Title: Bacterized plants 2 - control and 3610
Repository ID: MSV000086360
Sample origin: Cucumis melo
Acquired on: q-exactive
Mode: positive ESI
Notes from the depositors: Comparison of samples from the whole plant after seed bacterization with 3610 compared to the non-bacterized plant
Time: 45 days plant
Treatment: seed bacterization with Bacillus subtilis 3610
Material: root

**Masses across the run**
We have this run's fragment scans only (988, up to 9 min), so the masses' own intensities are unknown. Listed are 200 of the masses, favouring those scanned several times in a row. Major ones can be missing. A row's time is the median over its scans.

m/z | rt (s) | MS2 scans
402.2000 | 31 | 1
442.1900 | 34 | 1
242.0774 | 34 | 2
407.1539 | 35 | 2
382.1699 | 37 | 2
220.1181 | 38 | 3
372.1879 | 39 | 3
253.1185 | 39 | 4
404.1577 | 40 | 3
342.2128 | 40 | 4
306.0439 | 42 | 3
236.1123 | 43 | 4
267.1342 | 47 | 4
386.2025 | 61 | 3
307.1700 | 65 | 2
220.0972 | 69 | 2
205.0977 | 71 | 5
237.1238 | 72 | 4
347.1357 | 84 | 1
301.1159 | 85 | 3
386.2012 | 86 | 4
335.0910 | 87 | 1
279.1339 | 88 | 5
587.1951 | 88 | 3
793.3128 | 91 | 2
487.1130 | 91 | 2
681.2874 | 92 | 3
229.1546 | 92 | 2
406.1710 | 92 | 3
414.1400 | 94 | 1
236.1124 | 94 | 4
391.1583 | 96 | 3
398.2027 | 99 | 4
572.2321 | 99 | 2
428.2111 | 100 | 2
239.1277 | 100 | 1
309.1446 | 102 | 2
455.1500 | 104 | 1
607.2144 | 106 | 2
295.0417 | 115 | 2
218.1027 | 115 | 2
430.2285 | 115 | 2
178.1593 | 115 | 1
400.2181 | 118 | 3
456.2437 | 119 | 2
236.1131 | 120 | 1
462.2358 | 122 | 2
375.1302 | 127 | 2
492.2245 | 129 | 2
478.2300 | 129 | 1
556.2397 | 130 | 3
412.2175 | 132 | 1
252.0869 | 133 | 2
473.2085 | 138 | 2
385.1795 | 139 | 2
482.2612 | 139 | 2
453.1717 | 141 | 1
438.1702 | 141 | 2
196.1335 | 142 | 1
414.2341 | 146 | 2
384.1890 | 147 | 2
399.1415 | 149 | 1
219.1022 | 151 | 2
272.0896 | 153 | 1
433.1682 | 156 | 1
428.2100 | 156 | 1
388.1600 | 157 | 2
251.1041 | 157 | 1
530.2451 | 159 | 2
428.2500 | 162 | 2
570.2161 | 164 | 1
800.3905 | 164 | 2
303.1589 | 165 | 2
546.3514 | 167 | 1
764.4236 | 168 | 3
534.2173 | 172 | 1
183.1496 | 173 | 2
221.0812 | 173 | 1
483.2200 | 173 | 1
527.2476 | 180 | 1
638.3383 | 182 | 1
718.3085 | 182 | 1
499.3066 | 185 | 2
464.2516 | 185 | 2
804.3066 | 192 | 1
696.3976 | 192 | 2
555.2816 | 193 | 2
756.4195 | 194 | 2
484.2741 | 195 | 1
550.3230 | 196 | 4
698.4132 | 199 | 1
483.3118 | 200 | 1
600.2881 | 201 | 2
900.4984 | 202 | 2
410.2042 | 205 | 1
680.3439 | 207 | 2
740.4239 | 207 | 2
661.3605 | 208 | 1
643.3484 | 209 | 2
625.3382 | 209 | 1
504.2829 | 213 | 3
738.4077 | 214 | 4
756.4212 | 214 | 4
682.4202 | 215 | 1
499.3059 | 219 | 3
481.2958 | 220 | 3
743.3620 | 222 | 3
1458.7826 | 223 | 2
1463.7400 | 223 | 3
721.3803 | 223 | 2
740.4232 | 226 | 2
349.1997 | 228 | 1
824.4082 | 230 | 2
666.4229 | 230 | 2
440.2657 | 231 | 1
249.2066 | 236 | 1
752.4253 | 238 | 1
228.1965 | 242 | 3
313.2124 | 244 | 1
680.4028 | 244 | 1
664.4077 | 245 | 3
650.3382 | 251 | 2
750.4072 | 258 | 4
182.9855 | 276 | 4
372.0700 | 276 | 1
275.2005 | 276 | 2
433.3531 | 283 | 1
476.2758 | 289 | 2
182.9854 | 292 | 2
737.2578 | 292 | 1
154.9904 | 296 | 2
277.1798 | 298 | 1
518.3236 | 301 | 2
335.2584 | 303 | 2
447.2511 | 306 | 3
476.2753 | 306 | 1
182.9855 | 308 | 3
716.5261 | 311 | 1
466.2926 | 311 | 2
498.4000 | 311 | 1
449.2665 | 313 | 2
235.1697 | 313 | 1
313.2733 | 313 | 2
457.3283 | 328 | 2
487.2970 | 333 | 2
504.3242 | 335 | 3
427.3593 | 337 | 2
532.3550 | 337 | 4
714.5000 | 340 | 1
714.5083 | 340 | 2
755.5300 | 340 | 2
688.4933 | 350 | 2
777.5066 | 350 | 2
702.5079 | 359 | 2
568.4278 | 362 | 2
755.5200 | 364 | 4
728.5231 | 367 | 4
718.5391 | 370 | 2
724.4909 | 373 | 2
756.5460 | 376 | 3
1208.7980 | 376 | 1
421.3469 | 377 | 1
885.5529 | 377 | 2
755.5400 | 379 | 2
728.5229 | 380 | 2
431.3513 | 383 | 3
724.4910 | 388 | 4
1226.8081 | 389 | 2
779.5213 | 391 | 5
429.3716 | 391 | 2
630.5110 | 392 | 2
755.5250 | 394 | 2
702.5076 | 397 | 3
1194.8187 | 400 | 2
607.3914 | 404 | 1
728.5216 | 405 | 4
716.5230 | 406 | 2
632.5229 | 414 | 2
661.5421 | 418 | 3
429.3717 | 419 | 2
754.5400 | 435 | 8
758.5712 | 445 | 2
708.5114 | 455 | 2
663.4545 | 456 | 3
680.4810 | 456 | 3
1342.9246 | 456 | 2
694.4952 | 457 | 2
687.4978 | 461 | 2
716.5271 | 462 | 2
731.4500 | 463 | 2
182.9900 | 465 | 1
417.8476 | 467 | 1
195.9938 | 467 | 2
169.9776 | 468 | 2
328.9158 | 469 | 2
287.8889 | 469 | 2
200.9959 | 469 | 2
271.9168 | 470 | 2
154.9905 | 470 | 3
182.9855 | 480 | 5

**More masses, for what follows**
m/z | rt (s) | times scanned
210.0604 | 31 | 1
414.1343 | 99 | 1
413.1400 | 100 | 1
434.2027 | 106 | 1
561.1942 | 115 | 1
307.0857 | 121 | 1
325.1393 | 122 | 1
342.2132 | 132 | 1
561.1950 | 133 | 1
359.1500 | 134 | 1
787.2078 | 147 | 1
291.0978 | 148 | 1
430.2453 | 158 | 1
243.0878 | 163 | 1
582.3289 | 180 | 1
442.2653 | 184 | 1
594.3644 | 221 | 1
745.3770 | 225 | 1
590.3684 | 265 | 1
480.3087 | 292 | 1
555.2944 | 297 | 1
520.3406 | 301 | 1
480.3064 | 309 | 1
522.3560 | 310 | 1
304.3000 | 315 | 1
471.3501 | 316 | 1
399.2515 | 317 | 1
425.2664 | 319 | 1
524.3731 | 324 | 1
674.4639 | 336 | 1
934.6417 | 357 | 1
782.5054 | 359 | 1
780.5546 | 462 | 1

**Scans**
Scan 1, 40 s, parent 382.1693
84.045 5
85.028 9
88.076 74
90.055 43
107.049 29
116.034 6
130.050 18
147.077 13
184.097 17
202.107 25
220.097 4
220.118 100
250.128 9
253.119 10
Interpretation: Tentatively CC(C)(COC1OC(CO)C(O)C(O)C1O)C(O)C(=O)NCCC(=O)O or a related isomer (C15H27NO10, [M+H]+). Estimated probability 0.55. Class: Fatty Acyls.
Assigned peaks: 84.045 = C4H6NO+; 85.028 = C4H5O2+; 88.076 = C4H10NO+; 90.055 = C3H8NO2+; 107.049 = C7H7O+; 116.034 = C4H6NO3+; 130.050 = C5H8NO3+; 184.097 = C9H14NO3+; 202.107 = C9H16NO4+; 220.118 = C9H18NO5+; 250.128 = C10H20NO6+
Possible structures for C15H27NO10 [M+H]+ (probability): CC(C)(COC1OC(CO)C(O)C(O)C1O)C(O)C(=O)NCCC(=O)O (0.15); something else (0.85)

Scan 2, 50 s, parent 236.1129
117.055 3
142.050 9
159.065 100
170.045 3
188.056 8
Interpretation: [M+NH4]+ of C9H14O6: triacetin, CC(=O)OCC(COC(C)=O)OC(C)=O. Estimated probability 0.95. Class: Glycerolipids.
Assigned peaks: 159.065 = C7H11O4+ loss of C2H7NO2; 188.056 = C7H10NO5+
Possible structures for C9H14O6 [M+NH4]+ (probability): triacetin, CC(=O)OCC(COC(C)=O)OC(C)=O (0.95); something else (0.05)

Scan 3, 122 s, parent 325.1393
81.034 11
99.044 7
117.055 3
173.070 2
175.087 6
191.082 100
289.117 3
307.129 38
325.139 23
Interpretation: Likely Quinoxalinedione + 2Methyl +, Cc1cc2[nH]c(=O)c(=O)n(CC(O)C(O)C(O)CO)c2cc1C (C15H20N2O6, [M+H]+). Estimated probability 0.84. Class: Diazanaphthalenes.
Assigned peaks: 81.034 = C5H5O+; 99.044 = C5H7O2+; 175.087 = C10H11N2O+; 191.082 = C10H11N2O2+ from *n1c(=O)c(=O)[nH]c2cc(C)c(C)cc21; 307.129 = C15H19N2O5+ loss of H2O; 325.139 = precursor
Possible structures for C15H20N2O6 [M+H]+ (probability): Quinoxalinedione + 2Methyl +, Cc1cc2[nH]c(=O)c(=O)n(CC(O)C(O)C(O)CO)c2cc1C (0.84); something else (0.16)

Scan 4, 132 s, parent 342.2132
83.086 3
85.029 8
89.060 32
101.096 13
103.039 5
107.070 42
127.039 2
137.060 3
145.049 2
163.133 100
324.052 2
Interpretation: [M+NH4]+ of C14H28O8; probably CCCCOCCOCCOC1OC(CO)C(O)C(O)C1O or a near isomer. Estimated probability 0.74. Class: Organooxygen compounds.
Assigned peaks: 85.029 = C4H5O2+; 89.060 = C4H9O2+; 101.096 = C6H13O+; 103.039 = C4H7O3+; 107.070 = C4H11O3+; 163.133 = C8H19O3+

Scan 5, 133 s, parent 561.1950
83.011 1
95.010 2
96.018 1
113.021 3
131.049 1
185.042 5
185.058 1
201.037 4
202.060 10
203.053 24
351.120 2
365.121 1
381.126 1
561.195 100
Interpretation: Tentatively COc1cc(C(OC2OC(CO)C(O)C(O)C2O)C(CO)Oc2ccc(C=CCO)cc2OC)ccc1O or a related isomer (C26H34O12, [M+Na]+). Estimated probability 0.53. Class: Organooxygen compounds.
Assigned peaks: 95.010 = C3H4NaO2+; 113.021 = C3H6NaO3+; 131.049 = C9H7O+; 185.042 = C6H10NaO5+; 185.058 = C10H10NaO2+; 201.037 = C6H10NaO6+; 202.060 = C10H11NaO3+•; 203.053 = C6H12NaO6+; 351.120 = C19H20NaO5+; 365.121 = C16H22NaO8+; 561.195 = precursor
Possible structures for C26H34O12 [M+Na]+ (probability): COc1cc(C(OC2OC(CO)C(O)C(O)C2O)C(CO)Oc2ccc(C=CCO)cc2OC)ccc1O (0.23); COc1ccc(C(OC2OC(CO)C(O)C(O)C2O)C(CO)Oc2ccc(C=CCO)cc2OC)cc1O (0.10); Citrusin A, COc1cc(C=CCO)ccc1OC(CO)C(O)c1ccc(OC2OC(CO)C(O)C(O)C2O)c(OC)c1 (0.06); COc1cc(C(O)C(COC2OC(CO)C(O)C(O)C2O)Oc2ccc(C=CCO)cc2OC)ccc1O (0.05); something else (0.56)

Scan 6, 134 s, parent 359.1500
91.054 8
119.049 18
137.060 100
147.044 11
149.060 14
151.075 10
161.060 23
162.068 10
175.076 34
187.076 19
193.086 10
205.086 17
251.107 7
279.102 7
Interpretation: Tentatively COc1cc(C(O)C(CO)Oc2ccc(C=CCO)cc2OC)ccc1O (C20H24O7, [M+H-H2O]+). Estimated probability 0.59.
Assigned peaks: 91.054 = C7H7+; 119.049 = C8H7O+; 137.060 = C8H9O2+; 147.044 = C9H7O2+; 149.060 = C9H9O2+; 151.075 = C9H11O2+; 161.060 = C10H9O2+; 162.068 = C10H10O2+•; 175.076 = C11H11O2+; 187.076 = C12H11O2+; 193.086 = C11H13O3+; 205.086 = C12H13O3+; 251.107 = C17H15O2+; 279.102 = C18H15O3+
Possible structures for C20H24O7 [M+H-H2O]+ (probability): COc1cc(C(O)C(CO)Oc2ccc(C=CCO)cc2OC)ccc1O (0.59); something else (0.41)

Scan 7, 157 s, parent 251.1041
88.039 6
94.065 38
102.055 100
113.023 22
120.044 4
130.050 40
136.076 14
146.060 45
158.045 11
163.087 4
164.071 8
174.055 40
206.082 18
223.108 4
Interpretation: Tentatively methyl 4-(2-aminophenyl)-2-formamido-4-oxobutanoate, COC(=O)C(CC(=O)c1ccccc1N)NC=O or a related isomer (C12H14N2O4, [M+H]+). Estimated probability 0.51. Class: Carboxylic acids and derivatives.
Assigned peaks: 88.039 = C3H6NO2+; 94.065 = C6H8N+; 102.055 = C4H8NO2+; 113.023 = C5H5O3+; 130.050 = C5H8NO3+; 136.076 = C8H10NO+; 146.060 = C9H8NO+; 158.045 = C6H8NO4+ loss of C6H7N; 164.071 = C9H10NO2+ loss of C3H5NO2; 174.055 = C10H8NO2+ loss of C2H7NO2; 206.082 = C11H12NO3+ loss of CH3NO; 223.108 = C11H15N2O3+ loss of CO
Possible structures for C12H14N2O4 [M+H]+ (probability): methyl 4-(2-aminophenyl)-2-formamido-4-oxobutanoate, COC(=O)C(CC(=O)c1ccccc1N)NC=O (0.34); something else (0.66)

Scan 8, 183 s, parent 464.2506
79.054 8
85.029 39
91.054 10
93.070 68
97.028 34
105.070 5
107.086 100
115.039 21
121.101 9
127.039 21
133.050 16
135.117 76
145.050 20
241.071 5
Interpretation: Level 3: C21H34O10 | [M+NH4]+ | CC1(C)C2CC=C(COC3OC(COC4OCC(O)(CO)C4O)C(O)C(O)C3O)C1C2 or isomer Could also be [(1S,5R)-6,6-Dimethylbicyclo[3.1.1]hept-2-en-2-yl]methyl 6-O-alpha-L-arabinopyranosyl-beta-D-glucopyranoside (CC1(C)C2CC=C(COC3OC(COC4OCC(O)C(O)C4O)C(O)C(O)C3O)C1C2). Class: Lipids and lipid-like molecules / Prenol lipids.
Assigned peaks: 79.054 = C6H7+; 85.029 = C4H5O2+; 91.054 = C7H7+; 93.070 = C7H9+; 97.028 = C5H5O2+; 105.070 = C8H9+; 107.086 = C8H11+; 115.039 = C5H7O3+; 127.039 = C6H7O3+; 133.050 = C5H9O4+; 135.117 = C10H15+; 145.050 = C6H9O4+; 241.071 = C11H13O6+

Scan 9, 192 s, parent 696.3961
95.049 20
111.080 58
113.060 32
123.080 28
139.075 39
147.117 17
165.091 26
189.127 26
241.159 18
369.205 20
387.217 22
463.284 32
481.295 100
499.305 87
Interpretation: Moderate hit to arvenin III, CC(C)(O)C=CC(=O)C(C)(O)C1C(O)CC2(C)C3CC=C4C(CC(OC5OC(CO)C(O)C(O)C5O)C(=O)C4(C)C)C3(C)C(=O)CC12C; C36H54O12 as [M+NH4]+. The formula is firmer than the structure. Belongs to Lipids and lipid-like molecules / Steroids and steroid derivatives.
Assigned peaks: 95.049 = C6H7O+; 111.080 = C7H11O+; 113.060 = C6H9O2+; 123.080 = C8H11O+; 139.075 = C8H11O2+; 147.117 = C11H15+; 189.127 = C13H17O+; 241.159 = C17H21O+; 369.205 = C23H29O4+; 387.217 = C23H31O5+; 499.305 = C30H43O6+

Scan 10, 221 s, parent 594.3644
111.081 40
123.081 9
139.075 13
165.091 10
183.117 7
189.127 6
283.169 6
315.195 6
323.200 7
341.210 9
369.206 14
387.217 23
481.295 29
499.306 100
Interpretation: Tentatively CC(=O)OC(C)(C)C=CC(=O)C(C)(O)C1C(O)CC2(C)C3C(O)C=C4C(CC(O)C(O)C4(C)C)C3(C)C(=O)CC12C or a related isomer (C32H48O9, [M+NH4]+). Estimated probability 0.51. Class: Steroids and steroid derivatives.
Assigned peaks: 111.081 = C7H11O+; 123.081 = C8H11O+; 139.075 = C8H11O2+; 165.091 = C10H13O2+; 183.117 = C14H15+; 189.127 = C13H17O+; 283.169 = C19H23O2+; 315.195 = C20H27O3+; 323.200 = C22H27O2+; 341.210 = C22H29O3+; 387.217 = C23H31O5+; 481.295 = C30H41O5+; 499.306 = C30H43O6+
Possible structures for C32H48O9 [M+NH4]+ (probability): CC(=O)OC(C)(C)C=CC(=O)C(C)(O)C1C(O)CC2(C)C3C(O)C=C4C(CC(O)C(O)C4(C)C)C3(C)C(=O)CC12C (0.34); CC(=O)OC1C(C(C)(O)C(=O)C=CC(C)(C)O)C2(C)CC(=O)C3(C)C4CC(O)C(O)C(C)(C)C4=CCC3C2(C)C1O (0.05); CC(=O)OC(C)(C)C=CC(=O)C(C)(O)C1C(O)CC2(C)C3CC=C(C(C)C)C(CC(=O)CO)C3(CO)C(=O)CC12C (0.04); CC(=O)OC1C(O)C(C(C)(O)C(=O)C=CC(C)(C)O)C2(C)CC(=O)C3(C)C4CC(O)C(O)C(C)(C)C4=CCC3C12C (0.04); something else (0.53)

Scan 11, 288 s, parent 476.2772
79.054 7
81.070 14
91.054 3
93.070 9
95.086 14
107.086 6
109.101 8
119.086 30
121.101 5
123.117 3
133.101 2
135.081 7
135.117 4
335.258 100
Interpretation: [M+H]+ of LPE 18:3, C23H42NO7P (rule-based lipid annotation).
Assigned peaks: 79.054 = C6H7+; 81.070 = C6H9+; 93.070 = C7H9+; 95.086 = C7H11+; 107.086 = C8H11+; 109.101 = C8H13+; 119.086 = C9H11+; 121.101 = C9H13+; 135.081 = C9H11O+; 335.258 = C21H35O3+

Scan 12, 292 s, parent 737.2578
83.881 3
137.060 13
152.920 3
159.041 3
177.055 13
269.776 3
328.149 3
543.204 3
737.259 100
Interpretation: Tentatively COc1cc(C=CC(=O)OCC(Cc2ccc(O)c(OC)c2)C(COC(=O)C=Cc2ccc(O)c(OC)c2)Cc2ccc(O)c(OC)c2)ccc1O (C40H42O12, [M+Na]+). Estimated probability 0.60.
Assigned peaks: 137.060 = C8H9O2+; 159.041 = C8H8NaO2+; 177.055 = C10H9O3+; 543.204 = C32H31O8+; 737.259 = precursor
Possible structures for C40H42O12 [M+Na]+ (probability): COc1cc(C=CC(=O)OCC(Cc2ccc(O)c(OC)c2)C(COC(=O)C=Cc2ccc(O)c(OC)c2)Cc2ccc(O)c(OC)c2)ccc1O (0.60); something else (0.40)

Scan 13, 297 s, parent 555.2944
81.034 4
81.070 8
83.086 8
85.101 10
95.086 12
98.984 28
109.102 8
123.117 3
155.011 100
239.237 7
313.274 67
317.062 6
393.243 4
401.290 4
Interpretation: Likely the lipid LPI 16:0 (C25H49O12P, [M+H-H2O]+). Estimated probability 0.83.
Assigned peaks: 81.070 = C6H9+; 83.086 = C6H11+; 85.101 = C6H13+; 95.086 = C7H11+; 98.984 = H4O4P+; 109.102 = C8H13+; 155.011 = C3H8O5P+; 239.237 = C16H31O+; 313.274 = C19H37O3+; 317.062 = C9H18O10P+; 401.290 = C22H41O6+

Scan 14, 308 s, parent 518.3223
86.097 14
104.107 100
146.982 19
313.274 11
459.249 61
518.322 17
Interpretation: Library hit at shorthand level: LPC 16:0 | C24H50NO7P | [M+Na]+. Branching and the place of the chain on the backbone are not determined. Class: lysophosphatidylcholine.
Assigned peaks: 86.097 = C5H12N+; 104.107 = C5H14NO+; 146.982 = C2H5NaO4P+; 313.274 = C19H37O3+; 459.249 = C21H41NaO7P+ loss of C3H9N; 518.322 = precursor

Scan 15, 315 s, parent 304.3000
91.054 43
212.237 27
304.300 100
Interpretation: Benzododecinium, CCCCCCCCCCCC[N+](C)(C)Cc1ccccc1 or a close isomer (C21H38N, [M]+). Estimated probability 0.97. Class: Benzene and substituted derivatives.
Assigned peaks: 91.054 = C7H7+; 212.237 = C14H30N+ loss of C7H8; 304.300 = precursor

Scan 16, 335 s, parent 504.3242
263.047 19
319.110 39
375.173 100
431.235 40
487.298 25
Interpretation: Tentatively CC(C)(C)c1cc2c(c(C(C)(C)C)c1)OP(=O)(O)Oc1c(cc(C(C)(C)C)cc1C(C)(C)C)C2 (C29H43O4P, [M+NH4]+). Estimated probability 0.63.
Assigned peaks: 263.047 = C13H12O4P+; 319.110 = C17H20O4P+; 375.173 = C21H28O4P+; 431.235 = C25H36O4P+ loss of C4H11N; 487.298 = C29H44O4P+ loss of NH3
Possible structures for C29H43O4P [M+NH4]+ (probability): CC(C)(C)c1cc2c(c(C(C)(C)C)c1)OP(=O)(O)Oc1c(cc(C(C)(C)C)cc1C(C)(C)C)C2 (0.63); something else (0.37)

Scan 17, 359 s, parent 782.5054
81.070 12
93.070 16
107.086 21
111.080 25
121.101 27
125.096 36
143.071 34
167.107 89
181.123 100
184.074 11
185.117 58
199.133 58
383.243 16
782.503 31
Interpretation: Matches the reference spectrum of Dinactin. Formula C42H68O12, ion [M+NH4]+, structure CCC1CC2CCC(O2)C(C)C(=O)OC(C)CC2CCC(O2)C(C)C(=O)OC(CC)CC2CCC(O2)C(C)C(=O)OC(C)CC2CCC(O2)C(C)C(=O)O1. Class: Macrolides and analogues.
Assigned peaks: 81.070 = C6H9+; 93.070 = C7H9+; 107.086 = C8H11+; 111.080 = C7H11O+; 121.101 = C9H13+; 125.096 = C8H13O+; 143.071 = C7H11O3+; 167.107 = C10H15O2+; 181.123 = C11H17O2+; 185.117 = C10H17O3+; 199.133 = C11H19O3+; 383.243 = C21H35O6+; 782.503 = precursor

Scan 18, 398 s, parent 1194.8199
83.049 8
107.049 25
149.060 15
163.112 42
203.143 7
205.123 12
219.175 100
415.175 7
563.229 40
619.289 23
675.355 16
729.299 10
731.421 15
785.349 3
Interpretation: Likely Antioxidant 1010, CC(C)(C)c1cc(CCC(=O)OCC(COC(=O)CCc2cc(C(C)(C)C)c(O)c(C(C)(C)C)c2)(COC(=O)CCc2cc(C(C)(C)C)c(O)c(C(C)(C)C)c2)COC(=O)CCc2cc(C(C)(C)C)c(O)c(C(C)(C)C)c2)cc(C(C)(C)C)c1O (C73H108O12, [M+NH4]+). Estimated probability 0.85.
Assigned peaks: 83.049 = C5H7O+; 107.049 = C7H7O+ hydroxybenzyl; 149.060 = C9H9O2+; 163.112 = C11H15O+; 203.143 = C14H19O+; 205.123 = C13H17O2+; 219.175 = C15H23O+ from *Cc1cc(C(C)(C)C)c(O)c(C(C)(C)C)c1; 415.175 = C23H27O7+; 675.355 = C40H51O9+
Possible structures for C73H108O12 [M+NH4]+ (probability): Antioxidant 1010, CC(C)(C)c1cc(CCC(=O)OCC(COC(=O)CCc2cc(C(C)(C)C)c(O)c(C(C)(C)C)c2)(COC(=O)CCc2cc(C(C)(C)C)c(O)c(C(C)(C)C)c2)COC(=O)CCc2cc(C(C)(C)C)c(O)c(C(C)(C)C)c2)cc(C(C)(C)C)c1O (0.85); something else (0.15)

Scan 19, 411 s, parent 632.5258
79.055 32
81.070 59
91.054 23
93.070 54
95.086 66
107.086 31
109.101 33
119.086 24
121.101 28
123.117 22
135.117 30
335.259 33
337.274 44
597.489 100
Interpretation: DG 18:2_18:3, C39H66O5, [M+NH4]+; diacylglycerol by its class-specific fragments.
Assigned peaks: 79.055 = C6H7+; 81.070 = C6H9+; 91.054 = C7H7+; 93.070 = C7H9+; 95.086 = C7H11+; 107.086 = C8H11+; 109.101 = C8H13+; 119.086 = C9H11+; 121.101 = C9H13+; 123.117 = C9H15+; 135.117 = C10H15+; 335.259 = C21H35O3+; 337.274 = C21H37O3+; 597.489 = C39H65O4+ loss of H2O + NH3

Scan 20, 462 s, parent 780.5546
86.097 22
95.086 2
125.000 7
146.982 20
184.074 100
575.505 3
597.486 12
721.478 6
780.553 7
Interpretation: Likely the lipid PC 36:5 (C44H78NO8P, [M+H]+). Estimated probability 0.82.
Assigned peaks: 86.097 = C5H12N+; 125.000 = C2H6O4P+; 184.074 = C5H15NO4P+; 721.478 = C41H70O8P+ loss of C3H9N; 780.553 = precursor

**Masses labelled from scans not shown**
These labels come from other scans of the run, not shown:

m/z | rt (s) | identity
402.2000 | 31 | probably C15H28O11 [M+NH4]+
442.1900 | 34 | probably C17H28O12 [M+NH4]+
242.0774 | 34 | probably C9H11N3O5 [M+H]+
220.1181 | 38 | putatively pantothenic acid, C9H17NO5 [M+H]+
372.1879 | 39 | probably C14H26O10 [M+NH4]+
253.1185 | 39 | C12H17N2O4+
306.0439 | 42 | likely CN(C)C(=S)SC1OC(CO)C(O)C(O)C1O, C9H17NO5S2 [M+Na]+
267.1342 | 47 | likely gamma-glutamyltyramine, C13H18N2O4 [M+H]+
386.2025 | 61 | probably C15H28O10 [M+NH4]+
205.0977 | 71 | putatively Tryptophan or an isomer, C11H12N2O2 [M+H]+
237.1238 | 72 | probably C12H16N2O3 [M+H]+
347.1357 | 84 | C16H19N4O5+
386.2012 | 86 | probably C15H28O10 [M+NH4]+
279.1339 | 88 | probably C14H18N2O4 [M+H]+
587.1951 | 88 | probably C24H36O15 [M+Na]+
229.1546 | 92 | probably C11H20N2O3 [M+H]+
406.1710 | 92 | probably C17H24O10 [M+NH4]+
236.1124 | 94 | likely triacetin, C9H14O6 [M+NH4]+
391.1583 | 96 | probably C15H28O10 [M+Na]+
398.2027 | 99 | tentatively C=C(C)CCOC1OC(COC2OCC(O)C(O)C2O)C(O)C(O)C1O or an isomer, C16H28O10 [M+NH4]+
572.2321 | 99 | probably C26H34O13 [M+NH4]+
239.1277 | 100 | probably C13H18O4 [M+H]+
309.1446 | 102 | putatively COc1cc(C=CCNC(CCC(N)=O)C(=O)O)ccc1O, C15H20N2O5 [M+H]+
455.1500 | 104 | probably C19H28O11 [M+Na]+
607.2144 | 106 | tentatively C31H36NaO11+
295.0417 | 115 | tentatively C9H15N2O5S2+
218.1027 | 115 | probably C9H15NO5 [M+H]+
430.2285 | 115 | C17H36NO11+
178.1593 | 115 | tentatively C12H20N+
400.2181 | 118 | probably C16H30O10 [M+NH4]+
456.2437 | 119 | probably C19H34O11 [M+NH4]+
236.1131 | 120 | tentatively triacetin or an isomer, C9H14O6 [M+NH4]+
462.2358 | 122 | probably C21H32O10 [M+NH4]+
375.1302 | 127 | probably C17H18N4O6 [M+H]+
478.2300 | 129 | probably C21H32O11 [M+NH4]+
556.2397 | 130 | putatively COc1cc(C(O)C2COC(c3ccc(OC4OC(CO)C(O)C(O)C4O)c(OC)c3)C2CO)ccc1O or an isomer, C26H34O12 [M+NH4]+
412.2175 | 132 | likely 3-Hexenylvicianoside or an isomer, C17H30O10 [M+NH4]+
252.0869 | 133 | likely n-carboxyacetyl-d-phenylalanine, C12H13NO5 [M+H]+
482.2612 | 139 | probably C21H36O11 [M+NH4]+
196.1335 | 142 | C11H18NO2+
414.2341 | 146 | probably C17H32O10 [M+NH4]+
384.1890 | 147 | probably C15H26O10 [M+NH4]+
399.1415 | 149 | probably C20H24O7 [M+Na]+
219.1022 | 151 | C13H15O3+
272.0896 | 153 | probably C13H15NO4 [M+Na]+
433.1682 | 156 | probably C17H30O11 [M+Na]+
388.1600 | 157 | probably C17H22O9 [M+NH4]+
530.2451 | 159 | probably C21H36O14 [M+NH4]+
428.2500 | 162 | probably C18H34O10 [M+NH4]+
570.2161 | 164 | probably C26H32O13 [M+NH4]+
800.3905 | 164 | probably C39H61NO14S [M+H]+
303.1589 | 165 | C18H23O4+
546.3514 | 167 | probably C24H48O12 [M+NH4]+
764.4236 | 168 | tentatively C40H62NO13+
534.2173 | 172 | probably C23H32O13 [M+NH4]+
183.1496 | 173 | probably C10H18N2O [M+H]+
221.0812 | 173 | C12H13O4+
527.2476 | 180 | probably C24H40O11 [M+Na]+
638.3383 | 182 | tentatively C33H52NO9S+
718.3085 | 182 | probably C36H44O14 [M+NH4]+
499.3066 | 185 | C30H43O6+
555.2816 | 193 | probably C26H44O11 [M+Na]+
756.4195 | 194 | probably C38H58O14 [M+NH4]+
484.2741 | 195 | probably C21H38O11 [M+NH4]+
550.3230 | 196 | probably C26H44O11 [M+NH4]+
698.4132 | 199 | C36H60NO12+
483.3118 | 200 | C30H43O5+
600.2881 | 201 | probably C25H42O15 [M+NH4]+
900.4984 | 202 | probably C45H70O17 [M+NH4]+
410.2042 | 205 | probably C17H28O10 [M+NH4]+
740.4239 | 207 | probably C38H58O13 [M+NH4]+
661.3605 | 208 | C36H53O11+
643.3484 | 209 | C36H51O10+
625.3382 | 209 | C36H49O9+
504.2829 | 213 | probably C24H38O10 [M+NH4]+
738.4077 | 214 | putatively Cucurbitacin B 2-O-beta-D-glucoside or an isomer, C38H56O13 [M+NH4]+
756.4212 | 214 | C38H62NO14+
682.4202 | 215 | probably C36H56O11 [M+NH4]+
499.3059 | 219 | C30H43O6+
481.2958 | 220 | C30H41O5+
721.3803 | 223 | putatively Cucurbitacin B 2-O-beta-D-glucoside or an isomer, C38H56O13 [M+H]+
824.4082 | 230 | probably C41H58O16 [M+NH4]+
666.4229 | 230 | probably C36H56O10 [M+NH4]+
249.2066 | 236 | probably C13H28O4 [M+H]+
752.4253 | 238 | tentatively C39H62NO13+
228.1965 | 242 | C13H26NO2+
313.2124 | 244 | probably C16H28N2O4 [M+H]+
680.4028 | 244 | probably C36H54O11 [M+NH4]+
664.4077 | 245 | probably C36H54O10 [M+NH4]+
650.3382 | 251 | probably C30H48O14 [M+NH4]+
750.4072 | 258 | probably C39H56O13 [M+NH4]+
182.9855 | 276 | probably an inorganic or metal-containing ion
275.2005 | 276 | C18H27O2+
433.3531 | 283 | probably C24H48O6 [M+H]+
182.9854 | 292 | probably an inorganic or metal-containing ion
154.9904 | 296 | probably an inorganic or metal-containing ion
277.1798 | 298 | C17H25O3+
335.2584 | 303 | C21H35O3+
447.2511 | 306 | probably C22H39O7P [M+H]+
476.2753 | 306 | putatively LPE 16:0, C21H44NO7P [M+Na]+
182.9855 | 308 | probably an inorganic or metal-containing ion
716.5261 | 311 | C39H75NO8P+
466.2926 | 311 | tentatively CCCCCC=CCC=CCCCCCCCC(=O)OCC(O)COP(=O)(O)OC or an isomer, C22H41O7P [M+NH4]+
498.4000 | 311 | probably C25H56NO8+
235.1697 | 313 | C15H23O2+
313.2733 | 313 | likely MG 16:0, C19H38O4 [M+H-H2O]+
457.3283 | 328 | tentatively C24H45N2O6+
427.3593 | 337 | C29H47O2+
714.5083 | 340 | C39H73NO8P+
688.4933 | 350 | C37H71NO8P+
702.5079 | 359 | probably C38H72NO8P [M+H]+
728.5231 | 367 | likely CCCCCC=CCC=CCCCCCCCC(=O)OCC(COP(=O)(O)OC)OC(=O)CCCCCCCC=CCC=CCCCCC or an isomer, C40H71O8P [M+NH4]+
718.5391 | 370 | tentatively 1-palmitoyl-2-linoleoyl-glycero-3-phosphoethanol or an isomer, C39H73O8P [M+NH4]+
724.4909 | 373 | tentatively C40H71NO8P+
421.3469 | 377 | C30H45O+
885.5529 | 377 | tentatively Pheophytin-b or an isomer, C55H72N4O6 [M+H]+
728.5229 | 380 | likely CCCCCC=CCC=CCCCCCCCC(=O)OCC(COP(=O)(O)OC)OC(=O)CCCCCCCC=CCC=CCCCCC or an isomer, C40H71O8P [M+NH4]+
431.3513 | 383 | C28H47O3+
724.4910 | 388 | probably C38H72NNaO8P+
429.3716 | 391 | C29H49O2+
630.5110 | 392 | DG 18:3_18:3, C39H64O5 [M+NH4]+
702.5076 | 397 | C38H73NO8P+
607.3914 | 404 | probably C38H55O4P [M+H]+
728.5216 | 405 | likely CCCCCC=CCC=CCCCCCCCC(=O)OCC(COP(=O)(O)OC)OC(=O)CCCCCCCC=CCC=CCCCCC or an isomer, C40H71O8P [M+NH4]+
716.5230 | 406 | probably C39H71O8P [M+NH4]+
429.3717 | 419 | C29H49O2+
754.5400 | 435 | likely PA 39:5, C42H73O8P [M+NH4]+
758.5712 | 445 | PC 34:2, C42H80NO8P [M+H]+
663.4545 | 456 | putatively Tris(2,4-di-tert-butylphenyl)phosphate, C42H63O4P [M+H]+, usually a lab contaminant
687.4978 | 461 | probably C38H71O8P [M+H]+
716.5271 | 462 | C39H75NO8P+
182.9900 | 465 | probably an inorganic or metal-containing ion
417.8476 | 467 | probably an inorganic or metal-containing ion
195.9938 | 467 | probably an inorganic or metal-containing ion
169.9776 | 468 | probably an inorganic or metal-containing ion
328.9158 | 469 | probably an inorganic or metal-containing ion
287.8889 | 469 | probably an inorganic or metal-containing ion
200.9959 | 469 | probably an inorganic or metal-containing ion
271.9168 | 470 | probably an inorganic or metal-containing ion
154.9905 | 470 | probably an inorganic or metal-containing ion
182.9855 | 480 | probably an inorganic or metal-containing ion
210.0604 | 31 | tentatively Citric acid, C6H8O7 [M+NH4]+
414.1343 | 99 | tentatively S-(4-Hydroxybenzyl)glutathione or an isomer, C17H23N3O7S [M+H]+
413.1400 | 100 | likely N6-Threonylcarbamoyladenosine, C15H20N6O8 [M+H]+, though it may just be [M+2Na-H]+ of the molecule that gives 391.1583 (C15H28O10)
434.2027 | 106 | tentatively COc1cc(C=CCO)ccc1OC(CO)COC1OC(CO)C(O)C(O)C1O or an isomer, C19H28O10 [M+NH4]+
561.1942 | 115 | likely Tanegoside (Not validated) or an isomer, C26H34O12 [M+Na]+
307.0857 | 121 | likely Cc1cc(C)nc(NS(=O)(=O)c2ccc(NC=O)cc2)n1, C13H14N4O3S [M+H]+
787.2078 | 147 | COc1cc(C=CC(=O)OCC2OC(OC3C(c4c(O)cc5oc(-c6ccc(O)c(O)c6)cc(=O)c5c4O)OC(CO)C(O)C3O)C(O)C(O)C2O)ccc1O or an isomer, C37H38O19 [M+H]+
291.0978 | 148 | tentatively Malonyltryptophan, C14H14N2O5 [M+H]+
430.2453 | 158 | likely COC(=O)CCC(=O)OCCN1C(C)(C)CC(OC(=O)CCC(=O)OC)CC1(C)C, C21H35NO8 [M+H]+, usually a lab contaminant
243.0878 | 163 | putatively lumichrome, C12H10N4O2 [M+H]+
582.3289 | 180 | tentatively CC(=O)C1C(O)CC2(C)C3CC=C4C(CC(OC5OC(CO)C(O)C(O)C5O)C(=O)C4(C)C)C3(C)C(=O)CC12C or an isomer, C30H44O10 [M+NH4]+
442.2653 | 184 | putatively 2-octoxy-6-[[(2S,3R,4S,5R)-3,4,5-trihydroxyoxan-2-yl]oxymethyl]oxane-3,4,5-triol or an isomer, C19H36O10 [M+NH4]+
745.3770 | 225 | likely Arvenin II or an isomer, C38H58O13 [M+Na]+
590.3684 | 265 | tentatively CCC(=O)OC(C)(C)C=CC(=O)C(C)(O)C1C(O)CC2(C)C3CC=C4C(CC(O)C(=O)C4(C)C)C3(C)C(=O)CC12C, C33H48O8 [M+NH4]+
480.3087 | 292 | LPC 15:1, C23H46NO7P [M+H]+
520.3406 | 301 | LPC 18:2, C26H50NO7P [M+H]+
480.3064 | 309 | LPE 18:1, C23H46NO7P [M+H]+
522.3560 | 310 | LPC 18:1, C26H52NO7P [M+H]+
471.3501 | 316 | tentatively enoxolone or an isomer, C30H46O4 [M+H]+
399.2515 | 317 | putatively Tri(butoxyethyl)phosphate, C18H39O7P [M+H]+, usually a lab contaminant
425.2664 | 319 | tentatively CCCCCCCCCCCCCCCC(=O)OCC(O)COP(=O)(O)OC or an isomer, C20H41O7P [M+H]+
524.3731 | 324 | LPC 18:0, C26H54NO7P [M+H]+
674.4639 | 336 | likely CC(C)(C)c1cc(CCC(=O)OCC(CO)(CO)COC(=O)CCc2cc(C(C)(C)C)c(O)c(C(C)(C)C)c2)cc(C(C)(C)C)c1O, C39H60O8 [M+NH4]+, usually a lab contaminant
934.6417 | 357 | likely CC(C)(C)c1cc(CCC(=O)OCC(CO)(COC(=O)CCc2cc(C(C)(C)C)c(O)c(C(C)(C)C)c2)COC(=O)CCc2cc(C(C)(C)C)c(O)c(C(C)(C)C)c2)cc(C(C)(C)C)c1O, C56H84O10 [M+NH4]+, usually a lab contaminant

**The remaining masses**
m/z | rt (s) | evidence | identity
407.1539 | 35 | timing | probably [M+Na]+ of the molecule that gives 402.2000 (C15H28O11)
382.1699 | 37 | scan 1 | tentatively CC(C)(COC1OC(CO)C(O)C(O)C1O)C(O)C(=O)NCCC(=O)O or an isomer, C15H27NO10 [M+H]+
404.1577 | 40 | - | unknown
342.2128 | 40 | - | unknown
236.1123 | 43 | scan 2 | triacetin, C9H14O6 [M+NH4]+
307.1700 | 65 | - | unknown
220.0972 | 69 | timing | probably [M+H-NH3]+ of the molecule that gives 237.1238 (C12H16N2O3)
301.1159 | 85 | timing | probably [M+Na]+ of the molecule that gives 279.1339 (C14H18N2O4)
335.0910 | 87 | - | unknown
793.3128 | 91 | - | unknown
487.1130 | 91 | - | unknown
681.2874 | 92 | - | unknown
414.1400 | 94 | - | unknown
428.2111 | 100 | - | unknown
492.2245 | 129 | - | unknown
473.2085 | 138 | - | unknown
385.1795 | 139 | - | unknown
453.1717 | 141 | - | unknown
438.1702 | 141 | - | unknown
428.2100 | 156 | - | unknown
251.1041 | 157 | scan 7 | tentatively methyl 4-(2-aminophenyl)-2-formamido-4-oxobutanoate or an isomer, C12H14N2O4 [M+H]+
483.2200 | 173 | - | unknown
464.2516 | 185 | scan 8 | tentatively CC1(C)C2CC=C(COC3OC(COC4OCC(O)(CO)C4O)C(O)C(O)C3O)C1C2 or an isomer, C21H34O10 [M+NH4]+
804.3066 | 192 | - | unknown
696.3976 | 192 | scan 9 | tentatively arvenin III or an isomer, C36H54O12 [M+NH4]+
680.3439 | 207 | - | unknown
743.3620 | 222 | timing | probably [M+Na]+ of the molecule that gives 721.3803 (putatively Cucurbitacin B 2-O-beta-D-glucoside or an isomer)
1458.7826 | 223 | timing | probably [2M+NH4]+ of the molecule that gives 721.3803 (putatively Cucurbitacin B 2-O-beta-D-glucoside or an isomer)
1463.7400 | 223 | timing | probably [2M+Na]+ of the molecule that gives 721.3803 (putatively Cucurbitacin B 2-O-beta-D-glucoside or an isomer)
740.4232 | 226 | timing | probably [M+NH4]+ of the molecule that gives 745.3770 (likely Arvenin II or an isomer)
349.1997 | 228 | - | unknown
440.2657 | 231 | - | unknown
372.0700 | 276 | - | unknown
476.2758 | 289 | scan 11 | LPE 18:3, C23H42NO7P [M+H]+
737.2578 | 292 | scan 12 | tentatively COc1cc(C=CC(=O)OCC(Cc2ccc(O)c(OC)c2)C(COC(=O)C=Cc2ccc(O)c(OC)c2)Cc2ccc(O)c(OC)c2)ccc1O, C40H42O12 [M+Na]+
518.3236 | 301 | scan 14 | putatively LPC 16:0, C24H50NO7P [M+Na]+
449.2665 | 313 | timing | probably [M+H]+ of the molecule that gives 466.2926 (tentatively CCCCCC=CCC=CCCCCCCCC(=O)OCC(O)COP(=O)(O)OC or an isomer)
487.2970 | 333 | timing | probably [M+H]+ of the molecule that gives 504.3242 (C29H43O4P), usually a lab contaminant
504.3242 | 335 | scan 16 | tentatively CC(C)(C)c1cc2c(c(C(C)(C)C)c1)OP(=O)(O)Oc1c(cc(C(C)(C)C)cc1C(C)(C)C)C2, C29H43O4P [M+NH4]+, usually a lab contaminant
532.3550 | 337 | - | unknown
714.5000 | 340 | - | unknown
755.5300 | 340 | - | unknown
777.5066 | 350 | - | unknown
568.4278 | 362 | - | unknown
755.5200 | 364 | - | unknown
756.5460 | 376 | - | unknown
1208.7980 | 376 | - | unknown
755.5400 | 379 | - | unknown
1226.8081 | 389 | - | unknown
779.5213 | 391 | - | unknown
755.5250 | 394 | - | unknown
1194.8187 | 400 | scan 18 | likely Antioxidant 1010, C73H108O12 [M+NH4]+, usually a lab contaminant
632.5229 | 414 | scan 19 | DG 18:2_18:3, C39H66O5 [M+NH4]+
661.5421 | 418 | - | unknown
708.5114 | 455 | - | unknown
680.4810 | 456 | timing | probably [M+NH4]+ of the molecule that gives 663.4545 (putatively Tris(2,4-di-tert-butylphenyl)phosphate), usually a lab contaminant
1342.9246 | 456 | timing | probably [2M+NH4]+ of the molecule that gives 663.4545 (putatively Tris(2,4-di-tert-butylphenyl)phosphate), usually a lab contaminant
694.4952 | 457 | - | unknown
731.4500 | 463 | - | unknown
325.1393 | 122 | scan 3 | likely Quinoxalinedione + 2Methyl +, C15H20N2O6 [M+H]+
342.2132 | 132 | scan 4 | likely CCCCOCCOCCOC1OC(CO)C(O)C(O)C1O or an isomer, C14H28O8 [M+NH4]+, usually a lab contaminant
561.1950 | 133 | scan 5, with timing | tentatively COc1cc(C(OC2OC(CO)C(O)C(O)C2O)C(CO)Oc2ccc(C=CCO)cc2OC)ccc1O or an isomer, C26H34O12 [M+Na]+, though it may just be [M+Na]+ of the molecule that gives 556.2397 (C26H34O12)
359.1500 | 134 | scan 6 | tentatively COc1cc(C(O)C(CO)Oc2ccc(C=CCO)cc2OC)ccc1O, C20H24O7 [M+H-H2O]+
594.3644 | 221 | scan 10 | tentatively CC(=O)OC(C)(C)C=CC(=O)C(C)(O)C1C(O)CC2(C)C3C(O)C=C4C(CC(O)C(O)C4(C)C)C3(C)C(=O)CC12C or an isomer, C32H48O9 [M+NH4]+
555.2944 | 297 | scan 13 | likely LPI 16:0, C25H49O12P [M+H-H2O]+
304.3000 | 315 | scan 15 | Benzododecinium or an isomer, C21H38N [M]+, usually a lab contaminant
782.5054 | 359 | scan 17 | putatively Dinactin, C42H68O12 [M+NH4]+
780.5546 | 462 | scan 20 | likely PC 36:5, C44H78NO8P [M+H]+

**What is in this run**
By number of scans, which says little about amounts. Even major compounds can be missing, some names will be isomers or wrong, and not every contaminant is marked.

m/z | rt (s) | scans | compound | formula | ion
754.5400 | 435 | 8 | likely PA 39:5 | C42H73O8P | [M+NH4]+
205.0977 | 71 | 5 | putatively Tryptophan or an isomer | C11H12N2O2 | [M+H]+
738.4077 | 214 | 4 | putatively Cucurbitacin B 2-O-beta-D-glucoside or an isomer | C38H56O13 | [M+NH4]+
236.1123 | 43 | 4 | triacetin | C9H14O6 | [M+NH4]+
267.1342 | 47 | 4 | likely gamma-glutamyltyramine | C13H18N2O4 | [M+H]+
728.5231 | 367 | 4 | likely CCCCCC=CCC=CCCCCCCCC(=O)OCC(COP(=O)(O)OC)OC(=O)CCCCCCCC=CCC=CCCCCC or an isomer | C40H71O8P | [M+NH4]+
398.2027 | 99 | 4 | tentatively C=C(C)CCOC1OC(COC2OCC(O)C(O)C2O)C(O)C(O)C1O or an isomer | C16H28O10 | [M+NH4]+
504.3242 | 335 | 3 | tentatively CC(C)(C)c1cc2c(c(C(C)(C)C)c1)OP(=O)(O)Oc1c(cc(C(C)(C)C)cc1C(C)(C)C)C2, usually a lab contaminant | C29H43O4P | [M+NH4]+
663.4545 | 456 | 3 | putatively Tris(2,4-di-tert-butylphenyl)phosphate, usually a lab contaminant | C42H63O4P | [M+H]+
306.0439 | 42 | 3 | likely CN(C)C(=S)SC1OC(CO)C(O)C(O)C1O | C9H17NO5S2 | [M+Na]+
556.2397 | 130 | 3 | putatively COc1cc(C(O)C2COC(c3ccc(OC4OC(CO)C(O)C(O)C4O)c(OC)c3)C2CO)ccc1O or an isomer | C26H34O12 | [M+NH4]+
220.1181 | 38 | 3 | putatively pantothenic acid | C9H17NO5 | [M+H]+
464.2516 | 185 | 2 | tentatively CC1(C)C2CC=C(COC3OC(COC4OCC(O)(CO)C4O)C(O)C(O)C3O)C1C2 or an isomer | C21H34O10 | [M+NH4]+
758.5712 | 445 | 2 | PC 34:2 | C42H80NO8P | [M+H]+
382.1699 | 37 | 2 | tentatively CC(C)(COC1OC(CO)C(O)C(O)C1O)C(O)C(=O)NCCC(=O)O or an isomer | C15H27NO10 | [M+H]+
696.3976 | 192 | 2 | tentatively arvenin III or an isomer | C36H54O12 | [M+NH4]+
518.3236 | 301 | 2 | putatively LPC 16:0 | C24H50NO7P | [M+Na]+
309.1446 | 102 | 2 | putatively COc1cc(C=CCNC(CCC(N)=O)C(=O)O)ccc1O | C15H20N2O5 | [M+H]+
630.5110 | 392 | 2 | DG 18:3_18:3 | C39H64O5 | [M+NH4]+
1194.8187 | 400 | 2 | likely Antioxidant 1010, usually a lab contaminant | C73H108O12 | [M+NH4]+
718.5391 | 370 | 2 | tentatively 1-palmitoyl-2-linoleoyl-glycero-3-phosphoethanol or an isomer | C39H73O8P | [M+NH4]+
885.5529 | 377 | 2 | tentatively Pheophytin-b or an isomer | C55H72N4O6 | [M+H]+
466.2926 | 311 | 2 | tentatively CCCCCC=CCC=CCCCCCCCC(=O)OCC(O)COP(=O)(O)OC or an isomer | C22H41O7P | [M+NH4]+
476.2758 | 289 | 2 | LPE 18:3 | C23H42NO7P | [M+H]+
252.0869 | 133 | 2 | likely n-carboxyacetyl-d-phenylalanine | C12H13NO5 | [M+H]+
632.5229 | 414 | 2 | DG 18:2_18:3 | C39H66O5 | [M+NH4]+
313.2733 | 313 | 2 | likely MG 16:0 | C19H38O4 | [M+H-H2O]+
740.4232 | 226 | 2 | likely Arvenin II or an isomer | C38H58O13 | probably [M+NH4]+
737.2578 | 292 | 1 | tentatively COc1cc(C=CC(=O)OCC(Cc2ccc(O)c(OC)c2)C(COC(=O)C=Cc2ccc(O)c(OC)c2)Cc2ccc(O)c(OC)c2)ccc1O | C40H42O12 | [M+Na]+
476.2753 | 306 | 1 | putatively LPE 16:0 | C21H44NO7P | [M+Na]+
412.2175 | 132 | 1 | likely 3-Hexenylvicianoside or an isomer | C17H30O10 | [M+NH4]+
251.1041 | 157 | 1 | tentatively methyl 4-(2-aminophenyl)-2-formamido-4-oxobutanoate or an isomer | C12H14N2O4 | [M+H]+
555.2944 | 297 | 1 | likely LPI 16:0 | C25H49O12P | [M+H-H2O]+
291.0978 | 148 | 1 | tentatively Malonyltryptophan | C14H14N2O5 | [M+H]+
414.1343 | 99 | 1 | tentatively S-(4-Hydroxybenzyl)glutathione or an isomer | C17H23N3O7S | [M+H]+
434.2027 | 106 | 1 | tentatively COc1cc(C=CCO)ccc1OC(CO)COC1OC(CO)C(O)C(O)C1O or an isomer | C19H28O10 | [M+NH4]+
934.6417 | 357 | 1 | likely CC(C)(C)c1cc(CCC(=O)OCC(CO)(COC(=O)CCc2cc(C(C)(C)C)c(O)c(C(C)(C)C)c2)COC(=O)CCc2cc(C(C)(C)C)c(O)c(C(C)(C)C)c2)cc(C(C)(C)C)c1O, usually a lab contaminant | C56H84O10 | [M+NH4]+
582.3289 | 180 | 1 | tentatively CC(=O)C1C(O)CC2(C)C3CC=C4C(CC(OC5OC(CO)C(O)C(O)C5O)C(=O)C4(C)C)C3(C)C(=O)CC12C or an isomer | C30H44O10 | [M+NH4]+
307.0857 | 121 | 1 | likely Cc1cc(C)nc(NS(=O)(=O)c2ccc(NC=O)cc2)n1 | C13H14N4O3S | [M+H]+
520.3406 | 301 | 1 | LPC 18:2 | C26H50NO7P | [M+H]+
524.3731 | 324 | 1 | LPC 18:0 | C26H54NO7P | [M+H]+
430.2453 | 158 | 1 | likely COC(=O)CCC(=O)OCCN1C(C)(C)CC(OC(=O)CCC(=O)OC)CC1(C)C, usually a lab contaminant | C21H35NO8 | [M+H]+
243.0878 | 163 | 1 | putatively lumichrome | C12H10N4O2 | [M+H]+
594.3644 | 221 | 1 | tentatively CC(=O)OC(C)(C)C=CC(=O)C(C)(O)C1C(O)CC2(C)C3C(O)C=C4C(CC(O)C(O)C4(C)C)C3(C)C(=O)CC12C or an isomer | C32H48O9 | [M+NH4]+
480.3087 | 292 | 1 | LPC 15:1 | C23H46NO7P | [M+H]+
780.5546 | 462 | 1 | likely PC 36:5 | C44H78NO8P | [M+H]+
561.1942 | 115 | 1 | likely Tanegoside (Not validated) or an isomer | C26H34O12 | [M+Na]+
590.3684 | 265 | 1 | tentatively CCC(=O)OC(C)(C)C=CC(=O)C(C)(O)C1C(O)CC2(C)C3CC=C4C(CC(O)C(=O)C4(C)C)C3(C)C(=O)CC12C | C33H48O8 | [M+NH4]+
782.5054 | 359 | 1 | putatively Dinactin | C42H68O12 | [M+NH4]+
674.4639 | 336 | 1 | likely CC(C)(C)c1cc(CCC(=O)OCC(CO)(CO)COC(=O)CCc2cc(C(C)(C)C)c(O)c(C(C)(C)C)c2)cc(C(C)(C)C)c1O, usually a lab contaminant | C39H60O8 | [M+NH4]+
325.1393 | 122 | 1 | likely Quinoxalinedione + 2Methyl + | C15H20N2O6 | [M+H]+
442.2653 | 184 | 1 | putatively 2-octoxy-6-[[(2S,3R,4S,5R)-3,4,5-trihydroxyoxan-2-yl]oxymethyl]oxane-3,4,5-triol or an isomer | C19H36O10 | [M+NH4]+
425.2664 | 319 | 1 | tentatively CCCCCCCCCCCCCCCC(=O)OCC(O)COP(=O)(O)OC or an isomer | C20H41O7P | [M+H]+
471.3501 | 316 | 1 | tentatively enoxolone or an isomer | C30H46O4 | [M+H]+
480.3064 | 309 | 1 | LPE 18:1 | C23H46NO7P | [M+H]+
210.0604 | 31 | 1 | tentatively Citric acid | C6H8O7 | [M+NH4]+
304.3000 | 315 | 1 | Benzododecinium or an isomer, usually a lab contaminant | C21H38N | [M]+
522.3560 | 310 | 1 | LPC 18:1 | C26H52NO7P | [M+H]+
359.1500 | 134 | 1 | tentatively COc1cc(C(O)C(CO)Oc2ccc(C=CCO)cc2OC)ccc1O | C20H24O7 | [M+H-H2O]+
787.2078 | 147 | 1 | COc1cc(C=CC(=O)OCC2OC(OC3C(c4c(O)cc5oc(-c6ccc(O)c(O)c6)cc(=O)c5c4O)OC(CO)C(O)C3O)C(O)C(O)C2O)ccc1O or an isomer | C37H38O19 | [M+H]+
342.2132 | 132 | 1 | likely CCCCOCCOCCOC1OC(CO)C(O)C(O)C1O or an isomer, usually a lab contaminant | C14H28O8 | [M+NH4]+
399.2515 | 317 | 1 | putatively Tri(butoxyethyl)phosphate, usually a lab contaminant | C18H39O7P | [M+H]+